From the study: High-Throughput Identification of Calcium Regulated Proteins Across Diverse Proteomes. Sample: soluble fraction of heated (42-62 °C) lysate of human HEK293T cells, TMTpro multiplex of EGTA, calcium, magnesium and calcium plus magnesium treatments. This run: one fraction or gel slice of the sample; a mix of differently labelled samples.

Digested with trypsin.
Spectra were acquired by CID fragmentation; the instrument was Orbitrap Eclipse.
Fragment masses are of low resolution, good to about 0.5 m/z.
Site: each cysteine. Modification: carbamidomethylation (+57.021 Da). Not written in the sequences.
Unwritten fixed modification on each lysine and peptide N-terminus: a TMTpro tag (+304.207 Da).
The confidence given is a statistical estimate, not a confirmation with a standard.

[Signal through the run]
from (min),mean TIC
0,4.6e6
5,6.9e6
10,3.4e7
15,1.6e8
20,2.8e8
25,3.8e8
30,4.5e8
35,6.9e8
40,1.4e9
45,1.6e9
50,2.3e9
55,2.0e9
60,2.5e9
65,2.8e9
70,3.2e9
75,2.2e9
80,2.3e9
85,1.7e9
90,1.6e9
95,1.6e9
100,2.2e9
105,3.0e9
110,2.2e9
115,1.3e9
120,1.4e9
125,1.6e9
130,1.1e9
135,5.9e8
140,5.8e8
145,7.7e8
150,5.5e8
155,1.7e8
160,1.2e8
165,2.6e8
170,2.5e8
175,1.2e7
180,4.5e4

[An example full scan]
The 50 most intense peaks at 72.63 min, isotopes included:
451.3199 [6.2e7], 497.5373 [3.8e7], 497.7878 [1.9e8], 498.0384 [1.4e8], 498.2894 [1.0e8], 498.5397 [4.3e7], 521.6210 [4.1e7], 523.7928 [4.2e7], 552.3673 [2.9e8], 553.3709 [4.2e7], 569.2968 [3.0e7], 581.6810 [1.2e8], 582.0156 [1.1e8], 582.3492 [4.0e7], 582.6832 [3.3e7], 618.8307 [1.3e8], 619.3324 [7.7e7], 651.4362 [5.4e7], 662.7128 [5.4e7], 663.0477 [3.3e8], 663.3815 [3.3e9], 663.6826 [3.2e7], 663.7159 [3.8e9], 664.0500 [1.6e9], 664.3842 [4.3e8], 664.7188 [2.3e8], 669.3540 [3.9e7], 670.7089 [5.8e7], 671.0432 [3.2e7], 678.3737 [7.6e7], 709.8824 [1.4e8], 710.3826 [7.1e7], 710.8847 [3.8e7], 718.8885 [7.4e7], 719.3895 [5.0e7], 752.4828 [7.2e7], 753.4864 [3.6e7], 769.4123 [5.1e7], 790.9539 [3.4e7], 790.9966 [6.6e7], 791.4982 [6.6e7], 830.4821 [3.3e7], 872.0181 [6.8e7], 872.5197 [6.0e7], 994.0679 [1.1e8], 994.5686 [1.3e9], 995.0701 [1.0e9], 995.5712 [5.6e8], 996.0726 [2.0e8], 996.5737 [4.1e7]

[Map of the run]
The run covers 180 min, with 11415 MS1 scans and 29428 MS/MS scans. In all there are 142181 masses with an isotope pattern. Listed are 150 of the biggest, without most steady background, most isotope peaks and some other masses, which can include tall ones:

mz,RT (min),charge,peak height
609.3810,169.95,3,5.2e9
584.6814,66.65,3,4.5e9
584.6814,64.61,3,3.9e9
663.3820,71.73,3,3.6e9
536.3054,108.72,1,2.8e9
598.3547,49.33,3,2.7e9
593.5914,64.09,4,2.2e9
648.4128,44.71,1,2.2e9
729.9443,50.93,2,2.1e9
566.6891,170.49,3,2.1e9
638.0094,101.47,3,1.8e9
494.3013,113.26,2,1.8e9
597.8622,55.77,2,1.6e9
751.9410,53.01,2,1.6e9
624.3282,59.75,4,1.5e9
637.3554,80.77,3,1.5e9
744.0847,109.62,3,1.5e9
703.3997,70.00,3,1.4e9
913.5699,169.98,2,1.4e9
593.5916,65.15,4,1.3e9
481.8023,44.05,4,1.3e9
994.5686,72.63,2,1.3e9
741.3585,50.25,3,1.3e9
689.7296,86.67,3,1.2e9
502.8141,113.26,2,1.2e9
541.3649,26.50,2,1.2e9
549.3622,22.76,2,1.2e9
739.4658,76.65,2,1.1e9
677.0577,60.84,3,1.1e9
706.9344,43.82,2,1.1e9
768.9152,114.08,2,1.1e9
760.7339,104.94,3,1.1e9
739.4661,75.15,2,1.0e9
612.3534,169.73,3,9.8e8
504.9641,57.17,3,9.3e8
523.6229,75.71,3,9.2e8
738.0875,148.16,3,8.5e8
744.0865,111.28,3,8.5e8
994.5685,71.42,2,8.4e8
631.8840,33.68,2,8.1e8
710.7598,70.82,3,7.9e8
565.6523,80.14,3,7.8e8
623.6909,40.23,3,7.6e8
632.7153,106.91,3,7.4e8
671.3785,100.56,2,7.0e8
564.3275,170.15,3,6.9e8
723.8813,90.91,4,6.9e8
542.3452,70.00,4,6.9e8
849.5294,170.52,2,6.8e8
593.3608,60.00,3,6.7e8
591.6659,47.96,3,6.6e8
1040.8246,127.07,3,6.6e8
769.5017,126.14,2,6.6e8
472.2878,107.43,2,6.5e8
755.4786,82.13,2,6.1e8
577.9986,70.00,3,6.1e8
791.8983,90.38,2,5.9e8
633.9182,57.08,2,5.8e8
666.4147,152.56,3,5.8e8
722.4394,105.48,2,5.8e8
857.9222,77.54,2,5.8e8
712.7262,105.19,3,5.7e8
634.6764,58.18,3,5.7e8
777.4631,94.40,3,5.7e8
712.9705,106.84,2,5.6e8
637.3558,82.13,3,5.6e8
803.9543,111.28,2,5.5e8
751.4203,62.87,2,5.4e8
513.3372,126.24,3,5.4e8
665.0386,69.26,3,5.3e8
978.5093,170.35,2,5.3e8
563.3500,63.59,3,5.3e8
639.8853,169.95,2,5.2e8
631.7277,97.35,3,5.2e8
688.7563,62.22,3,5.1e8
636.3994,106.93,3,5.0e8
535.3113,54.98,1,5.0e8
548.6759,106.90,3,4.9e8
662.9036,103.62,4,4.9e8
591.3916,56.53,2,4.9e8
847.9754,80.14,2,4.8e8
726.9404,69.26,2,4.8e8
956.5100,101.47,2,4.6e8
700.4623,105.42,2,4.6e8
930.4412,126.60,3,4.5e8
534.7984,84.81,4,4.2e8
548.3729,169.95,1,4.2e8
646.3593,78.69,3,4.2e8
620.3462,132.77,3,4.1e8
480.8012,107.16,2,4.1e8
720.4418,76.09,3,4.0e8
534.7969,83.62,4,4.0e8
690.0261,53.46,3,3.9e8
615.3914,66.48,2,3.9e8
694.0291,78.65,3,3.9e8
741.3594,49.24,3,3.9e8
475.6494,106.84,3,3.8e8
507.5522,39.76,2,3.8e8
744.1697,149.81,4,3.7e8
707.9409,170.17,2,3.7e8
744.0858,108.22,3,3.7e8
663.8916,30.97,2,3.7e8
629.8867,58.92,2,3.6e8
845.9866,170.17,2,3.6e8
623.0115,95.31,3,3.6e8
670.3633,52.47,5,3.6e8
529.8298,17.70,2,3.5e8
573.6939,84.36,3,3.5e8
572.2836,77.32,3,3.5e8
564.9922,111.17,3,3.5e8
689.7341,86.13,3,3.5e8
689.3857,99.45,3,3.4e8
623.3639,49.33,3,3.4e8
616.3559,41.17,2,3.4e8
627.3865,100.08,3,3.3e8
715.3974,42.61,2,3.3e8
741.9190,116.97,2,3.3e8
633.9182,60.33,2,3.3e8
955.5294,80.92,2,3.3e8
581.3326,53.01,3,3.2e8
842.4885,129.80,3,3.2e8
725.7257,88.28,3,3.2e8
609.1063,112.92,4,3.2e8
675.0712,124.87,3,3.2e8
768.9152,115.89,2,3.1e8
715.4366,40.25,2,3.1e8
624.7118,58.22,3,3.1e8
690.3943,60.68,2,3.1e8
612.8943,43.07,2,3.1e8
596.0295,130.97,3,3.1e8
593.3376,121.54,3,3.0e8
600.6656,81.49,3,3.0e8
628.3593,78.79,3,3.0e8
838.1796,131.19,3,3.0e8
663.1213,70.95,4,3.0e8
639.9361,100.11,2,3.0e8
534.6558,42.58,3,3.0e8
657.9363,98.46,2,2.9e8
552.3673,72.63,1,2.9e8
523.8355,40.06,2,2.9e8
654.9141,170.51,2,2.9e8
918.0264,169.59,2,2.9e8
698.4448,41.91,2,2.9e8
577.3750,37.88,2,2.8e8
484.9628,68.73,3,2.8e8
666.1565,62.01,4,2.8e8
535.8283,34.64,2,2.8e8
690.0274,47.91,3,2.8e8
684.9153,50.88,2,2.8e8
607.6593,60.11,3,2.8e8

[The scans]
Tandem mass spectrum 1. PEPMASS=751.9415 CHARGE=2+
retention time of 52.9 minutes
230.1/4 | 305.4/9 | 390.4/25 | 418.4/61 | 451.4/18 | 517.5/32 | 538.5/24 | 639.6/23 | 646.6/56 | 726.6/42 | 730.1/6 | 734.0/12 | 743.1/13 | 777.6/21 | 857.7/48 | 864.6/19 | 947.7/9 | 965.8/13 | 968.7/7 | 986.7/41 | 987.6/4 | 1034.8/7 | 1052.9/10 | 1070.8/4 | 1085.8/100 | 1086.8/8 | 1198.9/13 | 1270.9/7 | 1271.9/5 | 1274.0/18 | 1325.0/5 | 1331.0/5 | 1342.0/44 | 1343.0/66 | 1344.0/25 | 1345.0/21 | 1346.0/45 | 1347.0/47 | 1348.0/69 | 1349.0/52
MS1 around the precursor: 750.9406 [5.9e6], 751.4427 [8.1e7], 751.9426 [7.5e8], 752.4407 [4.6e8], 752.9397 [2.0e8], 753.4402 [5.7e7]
Explained peaks:
y1	451.4
y2	538.5
y3	639.6
y4	726.6
y5	857.7
y6	986.7
y7	1085.8
b1	418.4
b2	517.5
b3	646.6
b4	777.6
b5	864.6
b6	965.8
b7	1052.9
y6-H2O	968.7
b6-H2O	947.7
b7-H2O	1034.8
a1	390.4
p-H2O(2+)	743.1
y6+i	987.6
y7+i	1086.8
Peptide matches:
1. IVEMSTSK (0.99)
Protein: Eukaryotic translation initiation factor 5A-1 (EIF5A, P63241) (or a close relative)

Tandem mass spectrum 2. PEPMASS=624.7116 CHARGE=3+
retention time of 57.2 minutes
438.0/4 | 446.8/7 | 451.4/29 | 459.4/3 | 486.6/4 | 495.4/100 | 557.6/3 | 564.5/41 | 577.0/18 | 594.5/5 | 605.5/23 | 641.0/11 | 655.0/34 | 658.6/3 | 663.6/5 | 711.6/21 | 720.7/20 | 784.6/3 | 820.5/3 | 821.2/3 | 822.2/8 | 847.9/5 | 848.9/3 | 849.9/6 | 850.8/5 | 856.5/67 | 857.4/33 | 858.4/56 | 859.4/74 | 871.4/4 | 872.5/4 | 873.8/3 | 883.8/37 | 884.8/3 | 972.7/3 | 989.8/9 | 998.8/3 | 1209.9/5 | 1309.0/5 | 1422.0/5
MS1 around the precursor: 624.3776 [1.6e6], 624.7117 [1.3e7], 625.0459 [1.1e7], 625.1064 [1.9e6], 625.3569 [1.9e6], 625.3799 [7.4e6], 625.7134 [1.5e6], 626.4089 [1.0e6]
Explained peaks:
y1	451.4
y2	564.5
y3	663.6
y4	720.7
y5	883.8
y6	998.8
b5(2+)	438.0
b6	989.8
b6(2+)	495.4
b7(2+)	577.0
b8	1209.9
b8(2+)	605.5
b9	1309.0
b9(2+)	655.0
b10	1422.0
b10(2+)	711.6
b3-NH3	658.6
b6-NH3	972.7
b6-H2O(2+)	486.6
y5+i	884.8
Peptide matches:
1. RTIAQDYGVLK (0.99)
Protein: Peroxiredoxin-1 (PRDX1, Q06830)

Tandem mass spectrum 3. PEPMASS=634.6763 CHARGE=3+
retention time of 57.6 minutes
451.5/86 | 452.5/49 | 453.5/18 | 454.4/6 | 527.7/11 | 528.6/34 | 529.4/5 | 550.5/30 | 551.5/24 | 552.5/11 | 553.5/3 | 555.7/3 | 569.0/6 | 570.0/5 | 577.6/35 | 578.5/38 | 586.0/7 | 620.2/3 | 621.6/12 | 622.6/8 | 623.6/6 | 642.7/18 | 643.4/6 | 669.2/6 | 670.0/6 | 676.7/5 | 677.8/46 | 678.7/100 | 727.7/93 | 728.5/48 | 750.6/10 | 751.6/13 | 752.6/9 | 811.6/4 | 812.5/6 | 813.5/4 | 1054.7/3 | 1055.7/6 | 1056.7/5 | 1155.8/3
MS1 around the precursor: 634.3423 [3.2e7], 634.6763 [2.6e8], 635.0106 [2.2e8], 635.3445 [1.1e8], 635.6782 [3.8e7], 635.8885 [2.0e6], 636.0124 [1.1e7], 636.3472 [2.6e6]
Explained peaks:
y1	451.5
y2	550.5
y3	621.6
y4	750.6
y10(2+)	676.7
b7(2+)	527.7
Peptide matches:
1. MDSTANEVEAVK (0.90)
Protein: Protein disulfide-isomerase (P4HB, P07237)

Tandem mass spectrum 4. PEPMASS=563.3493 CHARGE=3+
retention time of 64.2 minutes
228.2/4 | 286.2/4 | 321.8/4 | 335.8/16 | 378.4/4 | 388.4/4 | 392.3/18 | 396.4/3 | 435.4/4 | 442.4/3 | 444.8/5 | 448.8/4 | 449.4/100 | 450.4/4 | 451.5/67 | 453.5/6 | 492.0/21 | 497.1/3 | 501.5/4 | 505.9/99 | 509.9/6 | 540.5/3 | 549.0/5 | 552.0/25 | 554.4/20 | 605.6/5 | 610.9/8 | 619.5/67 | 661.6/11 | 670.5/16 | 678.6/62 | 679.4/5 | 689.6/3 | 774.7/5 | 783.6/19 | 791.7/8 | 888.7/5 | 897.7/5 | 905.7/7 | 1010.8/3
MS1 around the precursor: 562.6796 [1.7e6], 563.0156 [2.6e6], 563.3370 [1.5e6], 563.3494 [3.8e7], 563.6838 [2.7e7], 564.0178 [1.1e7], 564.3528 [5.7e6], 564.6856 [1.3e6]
Explained peaks:
y1	451.5
y3	678.6
y4	791.7
y4(2+)	396.4
y5	905.7
y5(2+)	453.5
y6(2+)	509.9
b1	442.4
b2(2+)	286.2
b3	670.5
b3(2+)	335.8
b4	783.6
b4(2+)	392.3
b5	897.7
b5(2+)	449.4
b6	1010.8
b6(2+)	505.9
b8(2+)	619.5
y3-NH3	661.6
y4-NH3	774.7
b6-H2O(2+)	497.1
y3+i	679.4
Peptide matches:
1. HEVININLK (0.99)
Protein: Glutathione S-transferase omega-1 (GSTO1, P78417)

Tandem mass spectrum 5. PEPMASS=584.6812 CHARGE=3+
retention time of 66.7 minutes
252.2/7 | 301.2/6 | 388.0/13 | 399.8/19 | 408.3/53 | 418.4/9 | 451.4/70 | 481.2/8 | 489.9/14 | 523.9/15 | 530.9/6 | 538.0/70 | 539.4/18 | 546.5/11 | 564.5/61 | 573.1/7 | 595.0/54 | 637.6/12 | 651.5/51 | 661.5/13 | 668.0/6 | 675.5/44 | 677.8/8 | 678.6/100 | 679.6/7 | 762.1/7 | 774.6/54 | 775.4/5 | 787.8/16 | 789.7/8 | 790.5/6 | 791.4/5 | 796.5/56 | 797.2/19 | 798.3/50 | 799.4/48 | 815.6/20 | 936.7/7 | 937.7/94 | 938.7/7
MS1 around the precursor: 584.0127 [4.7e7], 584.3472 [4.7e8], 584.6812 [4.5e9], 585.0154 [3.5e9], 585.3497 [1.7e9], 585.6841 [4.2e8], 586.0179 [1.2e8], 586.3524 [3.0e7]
Explained peaks:
y1	451.4
y2	564.5
y3	678.6
y4	815.6
y4(2+)	408.3
y5(2+)	489.9
y6(2+)	539.4
y9(2+)	668.0
b1	418.4
b3	546.5
b4	675.5
b5	774.6
b5(2+)	388.0
b6	937.7
b7(2+)	538.0
b8(2+)	595.0
b9(2+)	651.5
y3-NH3	661.5
y3+i	679.6
b5+i	775.4
b6+i	938.7
Peptide matches:
1. IGAEVYHNLK (0.99)
Protein: Alpha-enolase (ENO1, P06733)

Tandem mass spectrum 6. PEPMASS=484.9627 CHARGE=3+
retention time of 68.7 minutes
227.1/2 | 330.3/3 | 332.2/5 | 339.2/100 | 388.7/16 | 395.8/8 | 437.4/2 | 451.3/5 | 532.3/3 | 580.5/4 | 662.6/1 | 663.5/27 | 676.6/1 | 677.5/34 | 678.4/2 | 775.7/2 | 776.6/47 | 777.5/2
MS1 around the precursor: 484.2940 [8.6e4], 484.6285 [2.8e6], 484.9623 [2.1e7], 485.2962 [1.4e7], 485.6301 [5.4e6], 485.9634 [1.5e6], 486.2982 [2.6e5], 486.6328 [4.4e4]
Explained peaks:
y1	451.3
y2	580.5
y3	677.5
y3(2+)	339.2
y4(2+)	395.8
b3	532.3
b4	663.5
b4(2+)	332.2
b5	776.6
b5(2+)	388.7
b6(2+)	437.4
y3+i	678.4
b5+i	777.5
Peptide matches:
1. GGIMLPEK (0.99)
Protein: 10 kDa heat shock protein, mitochondrial (HSPE1, P61604)

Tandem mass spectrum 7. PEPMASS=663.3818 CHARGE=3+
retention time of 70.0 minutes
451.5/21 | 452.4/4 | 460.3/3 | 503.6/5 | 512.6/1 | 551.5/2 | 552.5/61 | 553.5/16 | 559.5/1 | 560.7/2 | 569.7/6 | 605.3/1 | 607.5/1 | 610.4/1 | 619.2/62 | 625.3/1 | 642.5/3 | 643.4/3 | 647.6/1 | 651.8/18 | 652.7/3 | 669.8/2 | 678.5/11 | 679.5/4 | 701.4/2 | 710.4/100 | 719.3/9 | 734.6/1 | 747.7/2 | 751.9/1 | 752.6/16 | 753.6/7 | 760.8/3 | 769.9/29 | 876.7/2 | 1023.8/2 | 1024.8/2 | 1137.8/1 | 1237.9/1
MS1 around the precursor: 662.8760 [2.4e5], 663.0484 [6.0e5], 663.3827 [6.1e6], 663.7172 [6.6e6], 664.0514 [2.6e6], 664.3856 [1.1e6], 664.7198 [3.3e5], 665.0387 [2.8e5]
Explained peaks:
y1	451.5
y2	552.5
y3	651.8
y4	752.6
b5	678.5
b8	1023.8
b9(2+)	569.7
b10(2+)	619.2
b12(2+)	719.3
b13(2+)	769.9
b8-H2O(2+)	503.6
b12-H2O(2+)	710.4
y1+i	452.4
y2+i	553.5
y3+i	652.7
b5+i	679.5
y4+i	753.6
Peptide matches:
1. STGGAPTFNVTVTK (0.99)
Protein: Profilin-1 (PFN1, P07737)

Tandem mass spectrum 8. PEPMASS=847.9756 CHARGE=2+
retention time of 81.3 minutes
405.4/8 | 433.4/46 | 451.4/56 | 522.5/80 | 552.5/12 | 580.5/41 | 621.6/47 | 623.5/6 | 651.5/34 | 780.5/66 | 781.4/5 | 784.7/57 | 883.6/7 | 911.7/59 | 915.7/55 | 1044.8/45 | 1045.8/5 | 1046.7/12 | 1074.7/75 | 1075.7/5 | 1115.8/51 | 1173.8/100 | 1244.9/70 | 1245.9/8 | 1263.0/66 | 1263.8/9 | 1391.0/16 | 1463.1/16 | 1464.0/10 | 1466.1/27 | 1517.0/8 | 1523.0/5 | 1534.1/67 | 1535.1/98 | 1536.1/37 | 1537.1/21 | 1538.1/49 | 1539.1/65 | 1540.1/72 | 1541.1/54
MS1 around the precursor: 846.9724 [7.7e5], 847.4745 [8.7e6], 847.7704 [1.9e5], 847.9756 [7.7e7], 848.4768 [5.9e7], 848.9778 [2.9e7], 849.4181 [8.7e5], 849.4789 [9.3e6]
Explained peaks:
y1	451.4
y2	522.5
y3	621.6
y4	784.7
y5	915.7
y6	1044.8
y7	1115.8
y8	1263.0
b1	433.4
b2	580.5
b3	651.5
b4	780.5
b5	911.7
b6	1074.7
b7	1173.8
b8	1244.9
a1	405.4
a2	552.5
a3	623.5
a5	883.6
a6	1046.7
b4+i	781.4
y6+i	1045.8
b6+i	1075.7
b8+i	1245.9
y8+i	1263.8
Peptide matches:
1. QFAEMYVAK (0.99)
Protein: Elongation factor 2 (EEF2, P13639)

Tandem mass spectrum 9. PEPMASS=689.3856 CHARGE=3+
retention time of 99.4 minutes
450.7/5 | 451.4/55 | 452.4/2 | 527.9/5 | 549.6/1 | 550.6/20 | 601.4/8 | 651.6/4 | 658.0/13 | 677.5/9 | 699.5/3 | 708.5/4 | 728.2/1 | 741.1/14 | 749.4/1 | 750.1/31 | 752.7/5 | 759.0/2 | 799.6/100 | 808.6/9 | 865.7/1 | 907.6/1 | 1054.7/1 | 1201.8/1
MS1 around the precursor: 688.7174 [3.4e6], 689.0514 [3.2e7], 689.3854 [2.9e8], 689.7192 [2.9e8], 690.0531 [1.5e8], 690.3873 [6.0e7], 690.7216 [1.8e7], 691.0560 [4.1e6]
Explained peaks:
y1	451.4
y2	550.6
y3	651.6
y4	752.7
y5	865.7
b6	907.6
b7	1054.7
b7(2+)	527.9
b8	1201.8
b8(2+)	601.4
b9(2+)	658.0
b10(2+)	708.5
b11(2+)	759.0
b12(2+)	808.6
b10-H2O(2+)	699.5
b11-H2O(2+)	750.1
b12-H2O(2+)	799.6
y1+i	452.4
Peptide matches:
1. DTNGSQFFITTVK (0.99)
Protein: Peptidyl-prolyl cis-trans isomerase B (PPIB, P23284)

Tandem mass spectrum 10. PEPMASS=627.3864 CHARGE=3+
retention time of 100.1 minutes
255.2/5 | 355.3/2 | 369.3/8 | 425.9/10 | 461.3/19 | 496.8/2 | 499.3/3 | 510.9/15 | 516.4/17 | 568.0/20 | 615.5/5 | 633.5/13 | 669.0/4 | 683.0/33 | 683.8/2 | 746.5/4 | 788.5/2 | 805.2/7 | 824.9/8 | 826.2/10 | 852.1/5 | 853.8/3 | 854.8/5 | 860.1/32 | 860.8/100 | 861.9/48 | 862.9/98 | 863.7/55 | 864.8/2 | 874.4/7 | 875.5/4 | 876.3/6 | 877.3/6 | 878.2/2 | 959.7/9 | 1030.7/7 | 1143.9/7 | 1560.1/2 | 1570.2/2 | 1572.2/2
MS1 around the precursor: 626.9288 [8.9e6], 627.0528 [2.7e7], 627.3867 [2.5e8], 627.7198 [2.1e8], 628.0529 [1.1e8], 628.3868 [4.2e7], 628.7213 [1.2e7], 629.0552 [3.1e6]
Explained peaks:
y4	516.4
y5	615.5
y6	746.5
y8	959.7
y9	1030.7
y10	1143.9
b1(2+)	369.3
b2(2+)	425.9
b3(2+)	461.3
b4(2+)	510.9
b5(2+)	568.0
b6(2+)	633.5
b7(2+)	683.0
b9(2+)	805.2
b10(2+)	853.8
y4-NH3	499.3
Peptide matches:
1. KLAVNMVPFPR (0.99)
Protein: Tubulin beta chain (TUBB, P07437) (or a close relative)

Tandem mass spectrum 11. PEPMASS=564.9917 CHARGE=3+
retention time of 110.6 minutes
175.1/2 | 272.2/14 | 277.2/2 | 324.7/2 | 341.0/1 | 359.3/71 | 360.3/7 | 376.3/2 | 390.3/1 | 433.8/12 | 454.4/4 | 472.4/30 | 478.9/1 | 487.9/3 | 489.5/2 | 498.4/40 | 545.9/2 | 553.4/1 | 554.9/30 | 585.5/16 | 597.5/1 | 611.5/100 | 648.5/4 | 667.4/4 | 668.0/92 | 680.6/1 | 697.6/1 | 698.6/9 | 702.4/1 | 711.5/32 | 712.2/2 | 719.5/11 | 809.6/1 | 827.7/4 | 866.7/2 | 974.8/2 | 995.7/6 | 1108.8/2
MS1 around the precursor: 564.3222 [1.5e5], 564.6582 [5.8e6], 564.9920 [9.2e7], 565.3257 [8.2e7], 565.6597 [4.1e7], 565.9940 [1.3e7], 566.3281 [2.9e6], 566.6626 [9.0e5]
Explained peaks:
y2	272.2
y3	359.3
y4	472.4
y5	585.5
y6	698.6
y7	827.7
y8(2+)	487.9
b1	376.3
b4	648.5
b5	719.5
b6	866.7
b6(2+)	433.8
b7	995.7
b7(2+)	498.4
b8	1108.8
b8(2+)	554.9
b9(2+)	611.5
b10(2+)	668.0
b11(2+)	711.5
y4-H2O	454.4
b7-H2O(2+)	489.5
y3+i	360.3
Peptide matches:
1. ASGQAFELILSPR (0.99)
Protein: Stathmin (STMN1, P16949)

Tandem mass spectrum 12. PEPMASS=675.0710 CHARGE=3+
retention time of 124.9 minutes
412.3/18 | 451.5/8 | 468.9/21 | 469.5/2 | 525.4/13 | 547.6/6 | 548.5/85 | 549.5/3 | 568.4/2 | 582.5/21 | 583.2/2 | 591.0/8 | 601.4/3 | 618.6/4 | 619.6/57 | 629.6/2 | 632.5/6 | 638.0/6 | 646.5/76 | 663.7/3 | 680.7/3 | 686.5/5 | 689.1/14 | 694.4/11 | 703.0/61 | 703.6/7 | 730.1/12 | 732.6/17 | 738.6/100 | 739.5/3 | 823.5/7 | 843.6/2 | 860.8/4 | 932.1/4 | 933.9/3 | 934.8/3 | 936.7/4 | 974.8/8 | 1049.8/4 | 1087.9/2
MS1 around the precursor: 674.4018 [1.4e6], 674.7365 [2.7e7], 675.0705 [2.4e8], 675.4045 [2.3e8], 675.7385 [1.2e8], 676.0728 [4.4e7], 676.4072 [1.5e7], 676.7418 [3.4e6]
Explained peaks:
y1	451.5
y2	548.5
y3	619.6
y4	732.6
y5	860.8
y6	974.8
y7	1087.9
b3	686.5
b4	823.5
b4(2+)	412.3
b5	936.7
b5(2+)	468.9
b6	1049.8
b6(2+)	525.4
b7(2+)	582.5
b8(2+)	646.5
b9(2+)	703.0
b10(2+)	738.6
y5-NH3	843.6
y2+i	549.5
Peptide matches:
1. AYFHLLNQIAPK (0.99)
Protein: Plastin-3 (PLS3, P13797) (or a close relative)

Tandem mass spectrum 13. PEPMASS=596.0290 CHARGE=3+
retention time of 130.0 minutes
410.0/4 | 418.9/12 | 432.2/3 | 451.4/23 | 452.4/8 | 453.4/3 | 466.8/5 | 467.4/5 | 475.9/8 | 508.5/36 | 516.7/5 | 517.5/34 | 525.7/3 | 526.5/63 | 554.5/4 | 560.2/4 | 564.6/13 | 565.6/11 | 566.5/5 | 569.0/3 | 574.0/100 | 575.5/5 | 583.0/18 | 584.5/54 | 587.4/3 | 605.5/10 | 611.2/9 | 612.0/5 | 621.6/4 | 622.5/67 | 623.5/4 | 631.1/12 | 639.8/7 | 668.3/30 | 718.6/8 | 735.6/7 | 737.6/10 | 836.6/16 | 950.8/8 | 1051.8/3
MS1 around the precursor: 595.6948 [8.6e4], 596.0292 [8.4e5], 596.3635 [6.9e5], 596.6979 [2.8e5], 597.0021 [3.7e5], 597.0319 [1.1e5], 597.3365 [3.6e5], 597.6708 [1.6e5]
Explained peaks:
y1	451.4
y2	508.5
y3	621.6
y6(2+)	418.9
y9	1051.8
y9(2+)	526.5
y10(2+)	583.0
b3	622.5
b4	735.6
b12(2+)	668.3
y9-H2O(2+)	517.5
b3-NH3	605.5
b11-H2O(2+)	631.1
y6 or b5	836.6
y8 or b7	950.8
y1+i	452.4
b3+i	623.5
Peptide matches:
1. VAFITGGGTGLGK (0.90)
2. LTAFVNTLNGK (0.05)
More than one sequence is compatible with the scan.
Protein: 2,4-dienoyl-CoA reductase [(3E)-enoyl-CoA-producing], mitochondrial (DECR1, Q16698)

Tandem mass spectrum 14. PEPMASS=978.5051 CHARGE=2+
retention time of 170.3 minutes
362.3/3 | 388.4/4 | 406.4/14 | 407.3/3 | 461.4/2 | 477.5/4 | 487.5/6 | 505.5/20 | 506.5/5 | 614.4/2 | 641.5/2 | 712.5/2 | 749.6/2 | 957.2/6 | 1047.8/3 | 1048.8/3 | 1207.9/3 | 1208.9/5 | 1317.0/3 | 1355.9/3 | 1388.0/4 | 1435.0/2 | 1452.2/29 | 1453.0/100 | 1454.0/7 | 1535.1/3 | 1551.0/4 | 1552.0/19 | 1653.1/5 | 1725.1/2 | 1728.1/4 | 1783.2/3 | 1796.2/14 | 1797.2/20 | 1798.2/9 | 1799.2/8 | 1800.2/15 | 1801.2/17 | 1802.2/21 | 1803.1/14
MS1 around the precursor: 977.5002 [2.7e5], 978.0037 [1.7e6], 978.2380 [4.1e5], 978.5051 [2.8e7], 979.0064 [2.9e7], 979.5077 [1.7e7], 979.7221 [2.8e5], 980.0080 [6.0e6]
Explained peaks:
y5	641.5
y6	712.5
y9	1047.8
y10	1207.9
y12	1452.2
y13	1551.0
b1	406.4
b2	505.5
b4	749.6
b2-H2O	487.5
a2	477.5
a12	1653.1
b1+i	407.3
b2+i	506.5
Peptide matches:
1. TVPFCSTFAAFFTR (0.90)
Protein: Transketolase (TKT, P29401)

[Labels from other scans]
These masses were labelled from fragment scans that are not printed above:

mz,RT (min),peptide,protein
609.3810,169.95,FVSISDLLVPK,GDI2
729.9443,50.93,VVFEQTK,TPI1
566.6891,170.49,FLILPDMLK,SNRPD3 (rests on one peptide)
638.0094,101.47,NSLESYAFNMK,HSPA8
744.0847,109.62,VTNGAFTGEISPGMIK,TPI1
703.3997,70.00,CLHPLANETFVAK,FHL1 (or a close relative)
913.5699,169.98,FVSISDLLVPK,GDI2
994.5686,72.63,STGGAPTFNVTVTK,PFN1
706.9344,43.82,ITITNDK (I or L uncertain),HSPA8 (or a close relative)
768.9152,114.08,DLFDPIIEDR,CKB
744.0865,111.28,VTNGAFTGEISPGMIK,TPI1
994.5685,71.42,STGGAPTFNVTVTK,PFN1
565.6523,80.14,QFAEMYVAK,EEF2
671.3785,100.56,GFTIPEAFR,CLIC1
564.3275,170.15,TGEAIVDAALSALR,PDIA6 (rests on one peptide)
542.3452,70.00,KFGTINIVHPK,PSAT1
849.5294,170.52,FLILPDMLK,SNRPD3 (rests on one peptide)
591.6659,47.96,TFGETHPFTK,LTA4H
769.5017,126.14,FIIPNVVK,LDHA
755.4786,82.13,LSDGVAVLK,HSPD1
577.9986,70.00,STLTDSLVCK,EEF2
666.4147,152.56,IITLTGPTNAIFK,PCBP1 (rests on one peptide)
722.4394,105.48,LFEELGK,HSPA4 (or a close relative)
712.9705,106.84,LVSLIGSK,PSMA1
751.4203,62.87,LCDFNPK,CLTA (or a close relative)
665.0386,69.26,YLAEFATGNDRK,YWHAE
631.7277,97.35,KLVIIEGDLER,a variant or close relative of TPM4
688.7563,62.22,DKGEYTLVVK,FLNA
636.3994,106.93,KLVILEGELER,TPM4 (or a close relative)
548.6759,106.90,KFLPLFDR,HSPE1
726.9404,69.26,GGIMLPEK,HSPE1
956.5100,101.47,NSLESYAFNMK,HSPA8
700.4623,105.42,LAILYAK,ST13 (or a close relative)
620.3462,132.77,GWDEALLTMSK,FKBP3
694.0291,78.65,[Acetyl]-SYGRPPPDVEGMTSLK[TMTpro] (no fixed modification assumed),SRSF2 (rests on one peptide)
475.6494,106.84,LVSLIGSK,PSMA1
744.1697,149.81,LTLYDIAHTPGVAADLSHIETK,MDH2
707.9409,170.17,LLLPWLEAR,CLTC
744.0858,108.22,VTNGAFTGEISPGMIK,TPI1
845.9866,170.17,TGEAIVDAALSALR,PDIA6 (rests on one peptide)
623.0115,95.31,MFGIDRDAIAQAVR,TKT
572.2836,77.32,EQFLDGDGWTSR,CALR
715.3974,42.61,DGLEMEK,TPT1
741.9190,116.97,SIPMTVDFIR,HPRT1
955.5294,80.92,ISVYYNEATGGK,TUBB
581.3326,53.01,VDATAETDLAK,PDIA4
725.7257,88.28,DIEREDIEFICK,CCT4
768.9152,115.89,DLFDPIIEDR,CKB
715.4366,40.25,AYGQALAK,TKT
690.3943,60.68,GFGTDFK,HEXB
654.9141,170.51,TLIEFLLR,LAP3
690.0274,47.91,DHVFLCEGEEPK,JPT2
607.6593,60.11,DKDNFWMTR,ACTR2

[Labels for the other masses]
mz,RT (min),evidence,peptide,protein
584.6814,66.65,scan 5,IGAEVYHNLK,ENO1
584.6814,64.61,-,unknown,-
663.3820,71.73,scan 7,STGGAPTFNVTVTK,PFN1
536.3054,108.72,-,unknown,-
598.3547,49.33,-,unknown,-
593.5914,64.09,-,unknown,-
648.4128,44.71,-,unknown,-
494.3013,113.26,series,"probably an ethoxylated polymer, one of a series 44.026 Da apart in neutral mass",-
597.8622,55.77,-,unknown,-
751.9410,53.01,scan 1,IVEMSTSK,EIF5A (or a close relative)
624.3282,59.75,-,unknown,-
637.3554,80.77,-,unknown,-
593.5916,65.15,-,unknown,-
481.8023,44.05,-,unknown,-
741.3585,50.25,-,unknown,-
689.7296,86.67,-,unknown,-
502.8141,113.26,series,"probably an ethoxylated polymer, one of a series 44.026 Da apart in neutral mass",-
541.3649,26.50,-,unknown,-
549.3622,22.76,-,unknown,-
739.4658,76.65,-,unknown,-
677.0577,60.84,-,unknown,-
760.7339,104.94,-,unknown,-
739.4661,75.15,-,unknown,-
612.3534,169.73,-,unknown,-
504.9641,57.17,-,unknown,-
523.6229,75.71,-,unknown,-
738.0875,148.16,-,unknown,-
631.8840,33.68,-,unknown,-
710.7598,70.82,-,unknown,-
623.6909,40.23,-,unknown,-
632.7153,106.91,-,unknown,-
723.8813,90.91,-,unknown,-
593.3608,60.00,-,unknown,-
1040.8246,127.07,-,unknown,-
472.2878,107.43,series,"probably an ethoxylated polymer, one of a series 44.026 Da apart in neutral mass",-
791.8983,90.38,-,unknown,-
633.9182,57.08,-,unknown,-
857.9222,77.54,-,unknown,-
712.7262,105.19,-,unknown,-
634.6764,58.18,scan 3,MDSTANEVEAVK,P4HB
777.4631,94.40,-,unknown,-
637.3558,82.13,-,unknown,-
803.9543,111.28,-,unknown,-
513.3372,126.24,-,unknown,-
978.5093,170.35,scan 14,TVPFCSTFAAFFTR,TKT
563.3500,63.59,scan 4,HEVININLK,GSTO1
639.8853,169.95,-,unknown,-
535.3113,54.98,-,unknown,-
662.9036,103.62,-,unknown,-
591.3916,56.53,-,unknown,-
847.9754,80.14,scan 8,QFAEMYVAK,EEF2
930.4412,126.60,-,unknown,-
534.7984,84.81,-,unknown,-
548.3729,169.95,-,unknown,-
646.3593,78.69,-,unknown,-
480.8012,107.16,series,"probably an ethoxylated polymer, one of a series 44.026 Da apart in neutral mass",-
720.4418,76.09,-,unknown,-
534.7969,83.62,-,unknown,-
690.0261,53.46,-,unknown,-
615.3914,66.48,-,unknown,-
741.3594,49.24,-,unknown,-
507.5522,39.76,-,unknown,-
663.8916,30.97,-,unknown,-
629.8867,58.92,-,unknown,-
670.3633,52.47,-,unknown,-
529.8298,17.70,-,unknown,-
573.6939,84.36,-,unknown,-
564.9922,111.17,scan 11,ASGQAFELILSPR,STMN1
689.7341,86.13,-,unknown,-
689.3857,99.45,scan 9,DTNGSQFFITTVK,PPIB
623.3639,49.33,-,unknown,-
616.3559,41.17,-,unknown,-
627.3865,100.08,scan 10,KLAVNMVPFPR,TUBB (or a close relative)
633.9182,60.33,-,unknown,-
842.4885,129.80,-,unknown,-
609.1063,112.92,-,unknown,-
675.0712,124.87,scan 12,AYFHLLNQIAPK,PLS3 (or a close relative)
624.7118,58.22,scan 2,RTIAQDYGVLK,PRDX1
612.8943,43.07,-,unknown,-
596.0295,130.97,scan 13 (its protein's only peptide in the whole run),VAFITGGGTGLGK,DECR1 (rests on one peptide)
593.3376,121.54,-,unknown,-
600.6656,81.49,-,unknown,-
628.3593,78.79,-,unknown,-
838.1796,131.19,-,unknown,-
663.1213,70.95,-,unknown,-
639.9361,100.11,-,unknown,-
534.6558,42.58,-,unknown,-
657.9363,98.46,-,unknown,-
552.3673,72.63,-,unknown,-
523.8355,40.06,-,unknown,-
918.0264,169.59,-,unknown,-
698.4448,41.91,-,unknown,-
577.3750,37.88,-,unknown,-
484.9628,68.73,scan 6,GGIMLPEK,HSPE1
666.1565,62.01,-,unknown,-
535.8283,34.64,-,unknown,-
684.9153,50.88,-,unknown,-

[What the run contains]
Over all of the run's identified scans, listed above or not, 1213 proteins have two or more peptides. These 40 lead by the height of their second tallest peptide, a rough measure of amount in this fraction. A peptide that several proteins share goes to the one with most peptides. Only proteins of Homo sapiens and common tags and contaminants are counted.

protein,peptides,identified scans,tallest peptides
"Heat shock cognate 71 kDa protein (HSPA8, P11142)",14,54,2.1e9 1.8e9 1.1e9
"Triosephosphate isomerase (TPI1, P60174)",12,39,2.1e9 1.5e9 2.5e7
"Alpha-enolase (ENO1, P06733)",14,35,4.5e9 1.2e9 7.7e7
"Elongation factor 2 (EEF2, P13639)",21,67,9.3e8 7.8e8 6.8e8
"Tropomyosin alpha-4 chain (TPM4, P67936)",11,18,5.2e8 5.0e8 1.5e8
"10 kDa heat shock protein, mitochondrial (HSPE1, P61604)",3,7,4.9e8 4.8e8 4.2e6
"Transketolase (TKT, P29401)",8,11,5.3e8 3.6e8 3.1e8
"Tubulin beta chain (TUBB, P07437)",12,40,1.4e9 3.3e8 3.4e7
"Peroxiredoxin-1 (PRDX1, Q06830)",5,11,7.8e8 3.1e8 1.5e8
"Actin, cytoplasmic 2 (ACTG1, P63261)",7,39,2.8e9 2.7e8 2.7e7
"Plastin-3 (PLS3, P13797)",9,29,3.2e8 2.7e8 2.5e8
"Stathmin (STMN1, P16949)",4,15,3.5e8 2.7e8 3.9e6
"Rab GDP dissociation inhibitor beta (GDI2, P50395)",4,7,5.2e9 2.5e8 1.8e6
"14-3-3 protein epsilon (YWHAE, P62258)",8,15,5.3e8 2.4e8 1.3e8
"Tubulin alpha-1A chain (TUBA1A, Q71U36) (or a close relative)",10,22,3.3e8 2.2e8 1.7e8
"Malate dehydrogenase, mitochondrial (MDH2, P40926)",5,13,3.7e8 2.1e8 7.7e6
"Eukaryotic translation initiation factor 5A-1 (EIF5A, P63241) (or a close relative)",2,39,1.6e9 2.0e8
"Profilin-1 (PFN1, P07737)",8,24,3.6e9 1.7e8 5.1e7
"Clathrin heavy chain 1 (CLTC, Q00610)",9,19,3.7e8 1.7e8 3.2e7
"Elongation factor 1-gamma (EEF1G, P26641)",5,12,2.3e8 1.7e8 1.6e6
"Isoform 1 of Four and a half LIM domains protein 1 (FHL1, Q13642-1) (or a close relative)",3,8,1.4e9 1.7e8 5.0e6
"Filamin-A (FLNA, P21333)",18,37,5.1e8 1.5e8 7.9e7
"T-complex protein 1 subunit zeta (CCT6A, P40227)",5,11,4.1e8 1.5e8 4.9e6
"Leukotriene A-4 hydrolase (LTA4H, P09960)",5,9,6.6e8 1.5e8 3.7e7
"Ubiquitin-like modifier-activating enzyme 1 (UBA1, P22314)",11,19,2.4e8 1.4e8 7.6e7
"T-complex protein 1 subunit delta (CCT4, P50991)",6,9,3.2e8 1.4e8 3.5e7
"Heat shock 70 kDa protein 4 (HSPA4, P34932)",10,22,5.8e8 1.3e8 3.5e7
"Ubiquitin carboxyl-terminal hydrolase isozyme L1 (UCHL1, P09936)",6,17,1.3e8 1.2e8 5.1e7
"Cullin-associated NEDD8-dissociated protein 1 (CAND1, Q86VP6)",8,15,1.2e8 1.2e8 1.8e7
"Fatty acid synthase (FASN, P49327)",11,40,2.7e8 1.1e8 4.2e7
"RNA-binding protein FUS (FUS, P35637)",6,17,1.1e8 1.0e8 2.5e7
"Rab GDP dissociation inhibitor alpha (GDI1, P31150)",7,19,1.9e8 9.6e7 8.3e7
"Peroxiredoxin-6 (PRDX6, P30041)",5,15,5.0e8 9.2e7 2.5e7
"Protein disulfide-isomerase A4 (PDIA4, P13667)",4,12,3.2e8 8.3e7 4.6e6
"Proteasome subunit beta type-6 (PSMB6, P28072)",3,6,1.1e8 8.2e7 4.5e7
"Acidic leucine-rich nuclear phosphoprotein 32 family member A (ANP32A, P39687)",2,9,1.6e8 7.8e7
"Peptidyl-prolyl cis-trans isomerase FKBP4 (FKBP4, Q02790)",5,7,1.1e8 7.8e7 2.6e7
"Eukaryotic initiation factor 4A-I (EIF4A1, P60842)",4,10,2.1e8 7.2e7 2.8e6
"Peroxiredoxin-2 (PRDX2, P32119)",2,7,1.3e8 7.2e7
"Band 4.1-like protein 2 (EPB41L2, O43491)",4,10,9.2e7 6.7e7 3.9e7